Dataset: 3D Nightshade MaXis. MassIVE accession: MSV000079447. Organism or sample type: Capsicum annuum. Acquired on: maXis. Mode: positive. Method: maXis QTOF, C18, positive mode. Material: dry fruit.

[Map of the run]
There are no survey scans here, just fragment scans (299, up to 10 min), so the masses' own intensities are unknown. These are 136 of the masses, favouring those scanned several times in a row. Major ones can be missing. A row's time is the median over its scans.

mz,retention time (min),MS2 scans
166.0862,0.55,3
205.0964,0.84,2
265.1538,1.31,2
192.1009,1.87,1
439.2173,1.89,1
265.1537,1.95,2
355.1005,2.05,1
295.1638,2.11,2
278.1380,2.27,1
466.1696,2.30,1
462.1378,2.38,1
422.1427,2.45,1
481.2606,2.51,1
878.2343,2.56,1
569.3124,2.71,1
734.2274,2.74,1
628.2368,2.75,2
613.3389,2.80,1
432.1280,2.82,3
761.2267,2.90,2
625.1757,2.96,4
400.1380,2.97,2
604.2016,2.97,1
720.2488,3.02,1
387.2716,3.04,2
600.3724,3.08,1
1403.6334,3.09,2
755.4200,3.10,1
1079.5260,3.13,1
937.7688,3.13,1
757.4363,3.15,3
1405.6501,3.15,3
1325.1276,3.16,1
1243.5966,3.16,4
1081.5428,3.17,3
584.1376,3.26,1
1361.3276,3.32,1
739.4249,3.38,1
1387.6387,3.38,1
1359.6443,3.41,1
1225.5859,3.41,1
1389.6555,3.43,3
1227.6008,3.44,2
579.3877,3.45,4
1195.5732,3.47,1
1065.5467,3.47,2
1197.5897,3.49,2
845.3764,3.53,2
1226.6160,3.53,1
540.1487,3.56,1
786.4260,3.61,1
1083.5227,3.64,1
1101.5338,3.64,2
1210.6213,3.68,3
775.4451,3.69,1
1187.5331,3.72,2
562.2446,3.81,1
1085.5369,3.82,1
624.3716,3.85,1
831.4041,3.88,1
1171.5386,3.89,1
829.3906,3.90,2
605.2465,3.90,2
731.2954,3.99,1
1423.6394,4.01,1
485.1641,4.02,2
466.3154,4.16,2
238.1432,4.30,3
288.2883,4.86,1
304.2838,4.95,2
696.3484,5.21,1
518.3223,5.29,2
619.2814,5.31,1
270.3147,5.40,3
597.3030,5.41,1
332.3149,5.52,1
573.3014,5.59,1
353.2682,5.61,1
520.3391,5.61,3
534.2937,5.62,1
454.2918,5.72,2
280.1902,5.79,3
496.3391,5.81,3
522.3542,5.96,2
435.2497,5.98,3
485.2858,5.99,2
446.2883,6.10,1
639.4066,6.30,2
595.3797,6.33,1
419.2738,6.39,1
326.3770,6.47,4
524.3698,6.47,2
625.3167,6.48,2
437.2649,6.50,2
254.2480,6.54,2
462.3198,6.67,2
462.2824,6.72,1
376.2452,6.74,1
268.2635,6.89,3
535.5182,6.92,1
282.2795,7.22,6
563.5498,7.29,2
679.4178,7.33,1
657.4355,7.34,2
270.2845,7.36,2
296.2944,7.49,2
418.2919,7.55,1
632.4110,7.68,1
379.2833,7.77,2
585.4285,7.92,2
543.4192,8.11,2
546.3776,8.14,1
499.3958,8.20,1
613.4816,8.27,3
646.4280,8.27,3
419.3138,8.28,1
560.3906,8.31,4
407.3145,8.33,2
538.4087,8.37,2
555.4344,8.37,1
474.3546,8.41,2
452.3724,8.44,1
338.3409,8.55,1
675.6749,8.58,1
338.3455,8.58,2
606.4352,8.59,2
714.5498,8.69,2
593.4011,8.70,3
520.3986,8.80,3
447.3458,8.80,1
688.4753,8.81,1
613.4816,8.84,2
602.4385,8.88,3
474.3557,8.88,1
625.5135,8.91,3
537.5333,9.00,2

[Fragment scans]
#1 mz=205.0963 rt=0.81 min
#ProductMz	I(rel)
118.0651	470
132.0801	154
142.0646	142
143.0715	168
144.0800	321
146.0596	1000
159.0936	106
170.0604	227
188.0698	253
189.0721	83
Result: [M+H]+, C11H12N2O2, NC(Cc1c[nH]c2ccccc12)C(=O)O, Tryptophan [level 2].
Peak formulas, by exact mass: m/z 188.0698 C11H10NO2+ (NH3 lost); m/z 146.0596 C9H8NO+ (C2H5NO lost); m/z 144.0800 C10H10N+ (CH3NO2 lost); m/z 143.0715 C10H9N+•; m/z 142.0646 C10H8N+ (CH5NO2 lost); m/z 132.0801 C9H10N+ (C2H3NO2 lost); m/z 118.0651 C8H8N+ (C3H5NO2 lost)

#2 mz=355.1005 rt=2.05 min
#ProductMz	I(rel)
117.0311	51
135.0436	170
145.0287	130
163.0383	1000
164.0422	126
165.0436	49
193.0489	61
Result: Putatively Chlorogenic Acid (C16H18O9, [M+H]+): c1(O)ccc(C=CC(=O)OC2CC(O)(C(=O)O)CC(O)C2O)cc1O Ambiguous: Cryptochlorogenic acid (O=C(C=Cc1ccc(O)c(O)c1)OC1C(O)CC(O)(C(=O)O)CC1O) fits too.
Peak formulas, by exact mass: m/z 163.0383 C9H7O3+; m/z 145.0287 C9H5O2+; m/z 135.0436 C8H7O2+

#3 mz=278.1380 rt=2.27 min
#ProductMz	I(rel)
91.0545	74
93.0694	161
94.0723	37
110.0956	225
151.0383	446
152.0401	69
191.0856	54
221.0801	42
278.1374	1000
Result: C15H19NO4, [M+H]+: Convolidine or an isomer (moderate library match). COc1cc(C(=O)OC2CC3CCC(C2)N3)ccc1O.
Peak formulas, by exact mass: m/z 278.1374 C15H20NO4+ (precursor); m/z 151.0383 C8H7O3+; m/z 110.0956 C7H12N+; m/z 93.0694 C7H9+; m/z 91.0545 C7H7+

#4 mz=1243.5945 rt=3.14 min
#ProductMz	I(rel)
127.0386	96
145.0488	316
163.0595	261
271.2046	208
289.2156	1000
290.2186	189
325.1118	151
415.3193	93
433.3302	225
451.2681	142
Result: [M+H]+ of C57H94O29; a weak lead is CC1CCC2(OC1)OC1CC3C4CCC5CC(OC6OC(CO)C(O)C(OC7OC(CO)C(OC8OC(CO)C(O)C(OC9OC(CO)C(O)C(O)C9O)C8OC8OC(CO)C(O)C(O)C8O)C(O)C7O)C6O)C(O)CC5(C)C4CCC3(C)C1C2C or something close to it. (p = 0.52). Likely class: Steroids and steroid derivatives.
Peak formulas, by exact mass: m/z 451.2681 C25H39O7+; m/z 433.3302 C27H45O4+; m/z 415.3193 C27H43O3+; m/z 325.1118 C12H21O10+; m/z 289.2156 C19H29O2+; m/z 271.2046 C19H27O+; m/z 163.0595 C6H11O5+; m/z 145.0488 C6H9O4+; m/z 127.0386 C6H7O3+

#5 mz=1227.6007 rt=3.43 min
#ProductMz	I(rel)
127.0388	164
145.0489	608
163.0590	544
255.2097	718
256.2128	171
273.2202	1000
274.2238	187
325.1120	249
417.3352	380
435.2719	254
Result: [M+H-H2O]+ of C57H96O29; a weak lead is CC(CCC1(O)OC2CC3C4CCC5CC(OC6OC(CO)C(OC7OC(CO)C(O)C(OC8OC(CO)C(O)C(O)C8O)C7OC7OC(CO)C(O)C(O)C7O)C(O)C6O)CCC5(C)C4CCC3(C)C2C1C)COC1OC(CO)C(O)C(O)C1O or something close to it. (p = 0.52).
Peak formulas, by exact mass: m/z 435.2719 C25H39O6+; m/z 417.3352 C27H45O3+; m/z 325.1120 C12H21O10+; m/z 273.2202 C19H29O+; m/z 255.2097 C19H27+; m/z 163.0590 C6H11O5+; m/z 145.0489 C6H9O4+; m/z 127.0388 C6H7O3+

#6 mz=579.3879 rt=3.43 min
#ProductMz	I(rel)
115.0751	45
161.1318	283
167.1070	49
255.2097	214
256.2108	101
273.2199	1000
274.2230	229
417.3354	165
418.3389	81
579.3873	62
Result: [M+H]+ of C33H54O8; probably Timosaponin a1, CC1CCC2(OC1)OC1CC3C4CCC5CC(OC6OC(CO)C(O)C(O)C6O)CCC5(C)C4CCC3(C)C1C2C or a near isomer. (p = 0.71).
Peak formulas, by exact mass: m/z 579.3873 C33H55O8+ (precursor); m/z 417.3354 C27H45O3+; m/z 273.2199 C19H29O+; m/z 255.2097 C19H27+; m/z 161.1318 C12H17+; m/z 115.0751 C6H11O2+
Possible structures (probability): Timosaponin a1, CC1CCC2(OC1)OC1CC3C4CCC5CC(OC6OC(CO)C(O)C(O)C6O)CCC5(C)C4CCC3(C)C1C2C as [M+H]+: 0.20; Asparagoside B, CC(CCC1(O)OC2CC3C4CCC5CC(O)CCC5(C)C4CCC3(C)C2C1C)COC1OC(CO)C(O)C(O)C1O as [M+H-H2O]+: 0.07; not listed: 0.73

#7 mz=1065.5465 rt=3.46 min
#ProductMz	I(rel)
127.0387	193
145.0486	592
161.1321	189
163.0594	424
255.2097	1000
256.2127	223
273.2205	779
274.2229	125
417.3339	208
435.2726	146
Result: Tomatoside A, CC(CCC1(O)OC2CC3C4CCC5CC(OC6OC(CO)C(OC7OC(CO)C(O)C(O)C7OC7OC(CO)C(O)C(O)C7O)C(O)C6O)CCC5(C)C4CCC3(C)C2C1C)COC1OC(CO)C(O)C(O)C1O or a close isomer (C51H86O24, [M+H-H2O]+). (p = 0.95).
Peak formulas, by exact mass: m/z 435.2726 C25H39O6+; m/z 417.3339 C27H45O3+; m/z 273.2205 C19H29O+; m/z 255.2097 C19H27+; m/z 163.0594 C6H11O5+; m/z 161.1321 C12H17+; m/z 145.0486 C6H9O4+; m/z 127.0387 C6H7O3+

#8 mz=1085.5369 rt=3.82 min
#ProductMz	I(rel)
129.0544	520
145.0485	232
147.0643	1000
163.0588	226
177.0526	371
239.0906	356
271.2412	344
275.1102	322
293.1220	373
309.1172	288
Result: Level 3: C50H84O25 | [M+H]+ | Capsianoside ii or isomer | C1(COC2OC(C)C(O)C(O)C2O)OC(OC2C(O)C(C)OC(OCC(C)=CCCC(C)=CCCC(C)=CCCC(C)(C=C)OC3OC(CO)C(O)C(O)C3OC3OC(CO)C(O)C(O)C3O)C2O)C(O)C(O)C1O.
Peak formulas, by exact mass: m/z 309.1172 C12H21O9+; m/z 293.1220 C12H21O8+; m/z 275.1102 C12H19O7+; m/z 271.2412 C20H31+; m/z 239.0906 C12H15O5+; m/z 163.0588 C6H11O5+; m/z 147.0643 C6H11O4+; m/z 145.0485 C6H9O4+; m/z 129.0544 C6H9O3+

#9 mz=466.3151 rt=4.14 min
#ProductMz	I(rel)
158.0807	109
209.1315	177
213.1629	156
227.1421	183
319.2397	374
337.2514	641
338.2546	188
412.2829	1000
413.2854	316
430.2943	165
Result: Formula C26H43NO6, ion [M+H]+. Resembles glycocholic acid (CC(CCC(=O)NCC(=O)O)C1CCC2C3C(O)CC4CC(O)CCC4(C)C3CC(O)C12C) but not peak for peak; possibly an isomer. Could also be glycohyocholic acid (CC(CCC(=O)NCC(=O)O)C1CCC2C3C(O)C(O)C4CC(O)CCC4(C)C3CCC12C).
Peak formulas, by exact mass: m/z 430.2943 C26H40NO4+ (2 H2O lost); m/z 412.2829 C26H38NO3+ (3 H2O lost); m/z 337.2514 C24H33O+; m/z 319.2397 C24H31+; m/z 227.1421 C16H19O+; m/z 213.1629 C16H21+; m/z 209.1315 C16H17+; m/z 158.0807 C7H12NO3+

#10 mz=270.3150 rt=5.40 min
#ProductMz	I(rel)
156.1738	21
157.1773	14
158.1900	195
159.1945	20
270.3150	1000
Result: Likely Dimethyldioctylammonium, CCCCCCCC[N+](C)(C)CCCCCCCC (C18H40N, [M]+). (p = 0.83).
Peak formulas, by exact mass: m/z 270.3150 C18H40N+ (precursor); m/z 158.1900 C10H24N+; m/z 156.1738 C10H22N+
Possible structures for C18H40N [M]+ (probability): Dimethyldioctylammonium, CCCCCCCC[N+](C)(C)CCCCCCCC: 0.83; not listed: 0.17

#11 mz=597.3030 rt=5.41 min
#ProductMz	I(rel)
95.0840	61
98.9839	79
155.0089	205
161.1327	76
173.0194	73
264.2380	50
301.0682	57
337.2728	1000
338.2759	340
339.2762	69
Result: Tentatively the lipid LPI 18:2 (C27H49O12P, [M+H]+). (p = 0.66).
Peak formulas, by exact mass: m/z 337.2728 C21H37O3+; m/z 173.0194 C3H10O6P+; m/z 161.1327 C12H17+; m/z 155.0089 C3H8O5P+; m/z 98.9839 H4O4P+

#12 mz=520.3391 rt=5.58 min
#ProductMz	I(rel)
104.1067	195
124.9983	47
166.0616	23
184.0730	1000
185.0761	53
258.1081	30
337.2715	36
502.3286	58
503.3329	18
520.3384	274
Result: Fragments are those of a lysophosphatidylcholine. Mass fits LPC 18:2, C26H50NO7P, as [M+H]+.
Peak formulas, by exact mass: m/z 520.3384 C26H51NO7P+ (precursor); m/z 502.3286 C26H49NO6P+ (H2O lost); m/z 184.0730 C5H15NO4P+; m/z 124.9983 C2H6O4P+; m/z 104.1067 C5H14NO+

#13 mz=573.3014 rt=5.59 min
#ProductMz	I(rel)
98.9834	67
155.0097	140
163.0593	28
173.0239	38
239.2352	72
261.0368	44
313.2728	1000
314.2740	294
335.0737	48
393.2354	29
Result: Likely the lipid LPI 16:0 (C25H49O12P, [M+H]+). (p = 0.90).
Peak formulas, by exact mass: m/z 335.0737 C9H20O11P+; m/z 313.2728 C19H37O3+; m/z 239.2352 C16H31O+; m/z 155.0097 C3H8O5P+; m/z 98.9834 H4O4P+

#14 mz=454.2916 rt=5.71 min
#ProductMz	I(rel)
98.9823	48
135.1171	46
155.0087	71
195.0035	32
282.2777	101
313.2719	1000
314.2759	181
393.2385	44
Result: Fragments are those of a lysophosphatidylethanolamine. Mass fits LPE 16:0, C21H44NO7P, as [M+H]+. Branching and the place of the chain on the backbone are not determined.
Peak formulas, by exact mass: m/z 393.2385 C19H38O6P+ (C2H7NO lost); m/z 313.2719 C19H37O3+; m/z 282.2777 C18H36NO+; m/z 135.1171 C10H15+

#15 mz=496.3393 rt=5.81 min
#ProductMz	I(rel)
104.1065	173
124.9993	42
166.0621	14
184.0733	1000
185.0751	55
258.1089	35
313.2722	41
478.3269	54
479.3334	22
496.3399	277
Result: Fragments are those of a lysophosphatidylcholine. Mass fits LPC 16:0, C24H50NO7P, as [M+H]+.
Peak formulas, by exact mass: m/z 496.3399 C24H51NO7P+ (precursor); m/z 478.3269 C24H49NO6P+ (H2O lost); m/z 313.2722 C19H37O3+; m/z 184.0733 C5H15NO4P+; m/z 124.9993 C2H6O4P+; m/z 104.1065 C5H14NO+

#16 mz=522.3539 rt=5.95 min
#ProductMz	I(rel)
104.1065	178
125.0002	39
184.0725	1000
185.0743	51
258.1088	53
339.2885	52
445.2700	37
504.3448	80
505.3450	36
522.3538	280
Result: [M+H]+ of LPC 18:1, C26H52NO7P (rule-based lipid annotation). Double-bond position and branching are not determined.
Peak formulas, by exact mass: m/z 522.3538 C26H53NO7P+ (precursor); m/z 504.3448 C26H51NO6P+ (H2O lost); m/z 339.2885 C21H39O3+; m/z 258.1088 C8H21NO6P+; m/z 184.0725 C5H15NO4P+; m/z 104.1065 C5H14NO+

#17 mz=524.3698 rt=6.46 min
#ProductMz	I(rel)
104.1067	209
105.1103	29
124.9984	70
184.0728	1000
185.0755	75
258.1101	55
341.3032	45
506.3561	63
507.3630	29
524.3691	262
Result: LPC 18:0, C26H54NO7P, [M+H]+; lysophosphatidylcholine by its class-specific fragments. The spectrum gives chain length, not branching or attachment site.
Peak formulas, by exact mass: m/z 524.3691 C26H55NO7P+ (precursor); m/z 506.3561 C26H53NO6P+ (H2O lost); m/z 341.3032 C21H41O3+; m/z 184.0728 C5H15NO4P+; m/z 124.9984 C2H6O4P+; m/z 104.1067 C5H14NO+

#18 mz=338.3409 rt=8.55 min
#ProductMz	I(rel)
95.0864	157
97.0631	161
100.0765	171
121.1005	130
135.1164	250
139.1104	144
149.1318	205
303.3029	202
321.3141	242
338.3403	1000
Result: Tentatively the lipid FA 22:1 amide (C22H43NO, [M+H]+).

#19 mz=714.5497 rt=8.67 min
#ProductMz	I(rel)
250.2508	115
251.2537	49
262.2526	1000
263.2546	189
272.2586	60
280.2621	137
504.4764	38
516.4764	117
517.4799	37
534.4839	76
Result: Tentatively the lipid HexCer 34:2;O3 (C40H75NO9, [M+H]+). (p = 0.53).
Peak formulas, by exact mass: m/z 534.4839 C34H64NO3+; m/z 516.4764 C34H62NO2+; m/z 280.2621 C18H34NO+; m/z 272.2586 C16H34NO2+; m/z 262.2526 C18H32N+; m/z 250.2508 C17H32N+

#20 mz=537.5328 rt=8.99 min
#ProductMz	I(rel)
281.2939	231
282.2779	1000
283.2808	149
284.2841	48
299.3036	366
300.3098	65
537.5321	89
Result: [M+H]+ of C34H68N2O2; a weak lead is N-[2-(hexadecanoylamino)ethyl]hexadecanamide, CCCCCCCCCCCCCCCC(=O)NCCNC(=O)CCCCCCCCCCCCCCC or something close to it. (p = 0.68).
Peak formulas, by exact mass: m/z 537.5321 C34H69N2O2+ (precursor); m/z 299.3036 C18H39N2O+; m/z 282.2779 C18H36NO+; m/z 281.2939 C18H37N2+

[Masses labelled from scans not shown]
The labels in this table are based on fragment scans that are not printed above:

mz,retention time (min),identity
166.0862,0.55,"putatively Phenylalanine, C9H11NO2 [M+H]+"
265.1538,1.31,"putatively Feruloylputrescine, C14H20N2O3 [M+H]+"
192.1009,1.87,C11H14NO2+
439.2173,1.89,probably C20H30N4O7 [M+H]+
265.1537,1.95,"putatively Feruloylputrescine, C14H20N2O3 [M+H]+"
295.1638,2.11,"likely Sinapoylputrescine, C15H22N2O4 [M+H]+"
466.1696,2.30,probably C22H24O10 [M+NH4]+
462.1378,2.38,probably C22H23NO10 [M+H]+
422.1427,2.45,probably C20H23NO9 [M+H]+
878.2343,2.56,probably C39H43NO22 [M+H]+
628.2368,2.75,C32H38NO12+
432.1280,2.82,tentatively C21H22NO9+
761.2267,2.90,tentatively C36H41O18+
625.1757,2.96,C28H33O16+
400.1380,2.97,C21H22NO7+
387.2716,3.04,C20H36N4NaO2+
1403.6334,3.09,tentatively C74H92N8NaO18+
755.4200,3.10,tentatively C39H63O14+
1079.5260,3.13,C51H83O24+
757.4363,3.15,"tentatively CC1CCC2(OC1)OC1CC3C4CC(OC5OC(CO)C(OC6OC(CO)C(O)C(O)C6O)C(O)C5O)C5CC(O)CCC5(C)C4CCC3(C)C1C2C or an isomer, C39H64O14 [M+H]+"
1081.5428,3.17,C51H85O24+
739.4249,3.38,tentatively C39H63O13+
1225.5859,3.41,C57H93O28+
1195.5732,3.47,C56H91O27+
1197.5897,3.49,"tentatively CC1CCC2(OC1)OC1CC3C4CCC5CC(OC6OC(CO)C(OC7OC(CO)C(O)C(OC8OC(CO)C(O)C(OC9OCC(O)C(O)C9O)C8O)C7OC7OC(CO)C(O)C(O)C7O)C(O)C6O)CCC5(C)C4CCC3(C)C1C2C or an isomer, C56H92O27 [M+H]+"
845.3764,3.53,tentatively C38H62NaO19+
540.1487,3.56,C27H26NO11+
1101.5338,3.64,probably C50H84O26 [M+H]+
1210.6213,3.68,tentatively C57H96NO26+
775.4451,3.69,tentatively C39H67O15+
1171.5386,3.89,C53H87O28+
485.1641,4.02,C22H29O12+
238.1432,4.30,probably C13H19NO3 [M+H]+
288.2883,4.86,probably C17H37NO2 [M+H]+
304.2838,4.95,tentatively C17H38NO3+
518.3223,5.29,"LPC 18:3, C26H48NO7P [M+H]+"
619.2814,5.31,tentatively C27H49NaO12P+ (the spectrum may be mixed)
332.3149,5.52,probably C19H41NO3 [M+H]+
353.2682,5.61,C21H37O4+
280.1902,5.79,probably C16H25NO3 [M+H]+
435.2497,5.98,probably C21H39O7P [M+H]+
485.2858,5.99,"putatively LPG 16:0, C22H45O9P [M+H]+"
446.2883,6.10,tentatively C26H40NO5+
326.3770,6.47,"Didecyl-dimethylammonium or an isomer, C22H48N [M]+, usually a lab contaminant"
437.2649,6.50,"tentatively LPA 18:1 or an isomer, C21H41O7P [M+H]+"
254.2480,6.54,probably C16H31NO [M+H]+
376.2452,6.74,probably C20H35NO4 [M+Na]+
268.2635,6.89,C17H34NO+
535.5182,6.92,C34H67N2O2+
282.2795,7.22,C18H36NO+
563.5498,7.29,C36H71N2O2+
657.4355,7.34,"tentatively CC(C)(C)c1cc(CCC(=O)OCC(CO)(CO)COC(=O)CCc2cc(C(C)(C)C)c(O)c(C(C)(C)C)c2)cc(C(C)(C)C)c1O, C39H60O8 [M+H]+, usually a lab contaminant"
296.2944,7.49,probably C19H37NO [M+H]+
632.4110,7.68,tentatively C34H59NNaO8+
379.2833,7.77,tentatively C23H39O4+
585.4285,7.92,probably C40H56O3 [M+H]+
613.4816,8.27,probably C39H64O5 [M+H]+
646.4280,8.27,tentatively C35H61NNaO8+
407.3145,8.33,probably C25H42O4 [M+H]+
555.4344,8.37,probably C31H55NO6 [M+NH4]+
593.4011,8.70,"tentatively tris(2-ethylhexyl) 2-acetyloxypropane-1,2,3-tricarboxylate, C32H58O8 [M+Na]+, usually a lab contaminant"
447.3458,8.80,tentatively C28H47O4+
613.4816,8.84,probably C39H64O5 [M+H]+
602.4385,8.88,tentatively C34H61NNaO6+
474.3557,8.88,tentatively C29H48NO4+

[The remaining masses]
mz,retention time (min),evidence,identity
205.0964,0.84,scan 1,"putatively Tryptophan, C11H12N2O2 [M+H]+"
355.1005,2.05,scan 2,"putatively Chlorogenic Acid or an isomer, C16H18O9 [M+H]+"
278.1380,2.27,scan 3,"tentatively Convolidine or an isomer, C15H19NO4 [M+H]+"
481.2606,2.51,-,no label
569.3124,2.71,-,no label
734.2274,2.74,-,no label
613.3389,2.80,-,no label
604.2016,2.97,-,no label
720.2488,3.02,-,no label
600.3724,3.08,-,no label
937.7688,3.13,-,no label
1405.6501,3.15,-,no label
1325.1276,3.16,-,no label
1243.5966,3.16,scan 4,"tentatively CC1CCC2(OC1)OC1CC3C4CCC5CC(OC6OC(CO)C(O)C(OC7OC(CO)C(OC8OC(CO)C(O)C(OC9OC(CO)C(O)C(O)C9O)C8OC8OC(CO)C(O)C(O)C8O)C(O)C7O)C6O)C(O)CC5(C)C4CCC3(C)C1C2C or an isomer, C57H94O29 [M+H]+"
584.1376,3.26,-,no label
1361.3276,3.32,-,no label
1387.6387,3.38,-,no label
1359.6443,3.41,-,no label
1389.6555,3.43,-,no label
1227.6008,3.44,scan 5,"tentatively CC(CCC1(O)OC2CC3C4CCC5CC(OC6OC(CO)C(OC7OC(CO)C(O)C(OC8OC(CO)C(O)C(O)C8O)C7OC7OC(CO)C(O)C(O)C7O)C(O)C6O)CCC5(C)C4CCC3(C)C2C1C)COC1OC(CO)C(O)C(O)C1O or an isomer, C57H96O29 [M+H-H2O]+"
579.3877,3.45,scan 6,"likely Timosaponin a1 or an isomer, C33H54O8 [M+H]+"
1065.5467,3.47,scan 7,"Tomatoside A or an isomer, C51H86O24 [M+H-H2O]+"
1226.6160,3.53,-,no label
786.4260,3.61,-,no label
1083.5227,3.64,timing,probably [M+H-H2O]+ of the molecule that gives 1101.5338 (C50H84O26)
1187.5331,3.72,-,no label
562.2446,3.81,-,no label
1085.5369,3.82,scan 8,"tentatively Capsianoside ii or an isomer, C50H84O25 [M+H]+"
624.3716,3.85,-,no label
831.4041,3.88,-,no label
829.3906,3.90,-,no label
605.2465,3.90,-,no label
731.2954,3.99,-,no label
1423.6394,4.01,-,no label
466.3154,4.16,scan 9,"tentatively glycocholic acid or an isomer, C26H43NO6 [M+H]+"
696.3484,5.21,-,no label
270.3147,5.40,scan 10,"likely Dimethyldioctylammonium, C18H40N [M]+, usually a lab contaminant"
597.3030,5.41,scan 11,"tentatively LPI 18:2, C27H49O12P [M+H]+"
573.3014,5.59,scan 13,"likely LPI 16:0, C25H49O12P [M+H]+"
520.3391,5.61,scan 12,"LPC 18:2, C26H50NO7P [M+H]+"
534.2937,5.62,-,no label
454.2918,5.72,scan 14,"LPE 16:0, C21H44NO7P [M+H]+"
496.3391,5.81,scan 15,"LPC 16:0, C24H50NO7P [M+H]+"
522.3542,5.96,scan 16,"LPC 18:1, C26H52NO7P [M+H]+"
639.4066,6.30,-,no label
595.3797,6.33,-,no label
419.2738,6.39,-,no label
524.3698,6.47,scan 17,"LPC 18:0, C26H54NO7P [M+H]+"
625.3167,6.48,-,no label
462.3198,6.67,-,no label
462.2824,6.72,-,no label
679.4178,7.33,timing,"probably [M+Na]+ of the molecule that gives 657.4355 (C39H60O8), usually a lab contaminant"
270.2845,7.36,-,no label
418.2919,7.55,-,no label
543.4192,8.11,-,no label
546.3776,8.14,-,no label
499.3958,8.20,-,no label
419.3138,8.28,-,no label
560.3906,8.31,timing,probably [M+Na]+ of the molecule that gives 555.4344 (C31H55NO6)
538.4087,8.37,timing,probably [M+H]+ of the molecule that gives 555.4344 (C31H55NO6)
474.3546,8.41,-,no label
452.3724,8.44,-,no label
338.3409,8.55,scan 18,"tentatively FA 22:1 amide, C22H43NO [M+H]+, usually a lab contaminant"
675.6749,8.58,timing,"probably [2M+H]+ of the molecule that gives 338.3409 (tentatively FA 22:1 amide), usually a lab contaminant"
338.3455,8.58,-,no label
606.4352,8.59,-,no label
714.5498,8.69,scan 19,"tentatively HexCer 34:2;O3, C40H75NO9 [M+H]+"
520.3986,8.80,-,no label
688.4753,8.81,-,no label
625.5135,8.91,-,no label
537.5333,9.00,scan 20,"tentatively N-[2-(hexadecanoylamino)ethyl]hexadecanamide or an isomer, C34H68N2O2 [M+H]+, usually a lab contaminant"

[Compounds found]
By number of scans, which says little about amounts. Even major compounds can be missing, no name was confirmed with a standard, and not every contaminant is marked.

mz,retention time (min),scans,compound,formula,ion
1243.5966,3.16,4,tentatively CC1CCC2(OC1)OC1CC3C4CCC5CC(OC6OC(CO)C(O)C(OC7OC(CO)C(OC8OC(CO)C(O)C(OC9OC(CO)C(O)C(O)C9O)C8OC8OC(CO)C(O)C(O)C8O)C(O)C7O)C6O)C(O)CC5(C)C4CCC3(C)C1C2C or an isomer,C57H94O29,[M+H]+
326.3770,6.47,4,"Didecyl-dimethylammonium or an isomer, usually a lab contaminant",C22H48N,[M]+
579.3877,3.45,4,likely Timosaponin a1 or an isomer,C33H54O8,[M+H]+
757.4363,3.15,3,tentatively CC1CCC2(OC1)OC1CC3C4CC(OC5OC(CO)C(OC6OC(CO)C(O)C(O)C6O)C(O)C5O)C5CC(O)CCC5(C)C4CCC3(C)C1C2C or an isomer,C39H64O14,[M+H]+
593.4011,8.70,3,"tentatively tris(2-ethylhexyl) 2-acetyloxypropane-1,2,3-tricarboxylate, usually a lab contaminant",C32H58O8,[M+Na]+
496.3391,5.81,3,LPC 16:0,C24H50NO7P,[M+H]+
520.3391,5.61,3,LPC 18:2,C26H50NO7P,[M+H]+
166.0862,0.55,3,putatively Phenylalanine,C9H11NO2,[M+H]+
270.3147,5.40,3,"likely Dimethyldioctylammonium, usually a lab contaminant",C18H40N,[M]+
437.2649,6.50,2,tentatively LPA 18:1 or an isomer,C21H41O7P,[M+H]+
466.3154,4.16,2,tentatively glycocholic acid or an isomer,C26H43NO6,[M+H]+
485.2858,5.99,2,putatively LPG 16:0,C22H45O9P,[M+H]+
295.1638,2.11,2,likely Sinapoylputrescine,C15H22N2O4,[M+H]+
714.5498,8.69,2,tentatively HexCer 34:2;O3,C40H75NO9,[M+H]+
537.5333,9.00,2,"tentatively N-[2-(hexadecanoylamino)ethyl]hexadecanamide or an isomer, usually a lab contaminant",C34H68N2O2,[M+H]+
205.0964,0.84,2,putatively Tryptophan,C11H12N2O2,[M+H]+
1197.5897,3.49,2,tentatively CC1CCC2(OC1)OC1CC3C4CCC5CC(OC6OC(CO)C(OC7OC(CO)C(O)C(OC8OC(CO)C(O)C(OC9OCC(O)C(O)C9O)C8O)C7OC7OC(CO)C(O)C(O)C7O)C(O)C6O)CCC5(C)C4CCC3(C)C1C2C or an isomer,C56H92O27,[M+H]+
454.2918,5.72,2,LPE 16:0,C21H44NO7P,[M+H]+
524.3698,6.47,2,LPC 18:0,C26H54NO7P,[M+H]+
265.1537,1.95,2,putatively Feruloylputrescine,C14H20N2O3,[M+H]+
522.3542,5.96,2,LPC 18:1,C26H52NO7P,[M+H]+
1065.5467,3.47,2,Tomatoside A or an isomer,C51H86O24,[M+H-H2O]+
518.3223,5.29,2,LPC 18:3,C26H48NO7P,[M+H]+
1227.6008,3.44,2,tentatively CC(CCC1(O)OC2CC3C4CCC5CC(OC6OC(CO)C(OC7OC(CO)C(O)C(OC8OC(CO)C(O)C(O)C8O)C7OC7OC(CO)C(O)C(O)C7O)C(O)C6O)CCC5(C)C4CCC3(C)C2C1C)COC1OC(CO)C(O)C(O)C1O or an isomer,C57H96O29,[M+H-H2O]+
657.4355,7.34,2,"tentatively CC(C)(C)c1cc(CCC(=O)OCC(CO)(CO)COC(=O)CCc2cc(C(C)(C)C)c(O)c(C(C)(C)C)c2)cc(C(C)(C)C)c1O, usually a lab contaminant",C39H60O8,[M+H]+
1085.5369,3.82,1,tentatively Capsianoside ii or an isomer,C50H84O25,[M+H]+
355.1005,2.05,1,putatively Chlorogenic Acid or an isomer,C16H18O9,[M+H]+
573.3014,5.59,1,likely LPI 16:0,C25H49O12P,[M+H]+
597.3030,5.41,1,tentatively LPI 18:2,C27H49O12P,[M+H]+
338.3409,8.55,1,"tentatively FA 22:1 amide, usually a lab contaminant",C22H43NO,[M+H]+
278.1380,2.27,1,tentatively Convolidine or an isomer,C15H19NO4,[M+H]+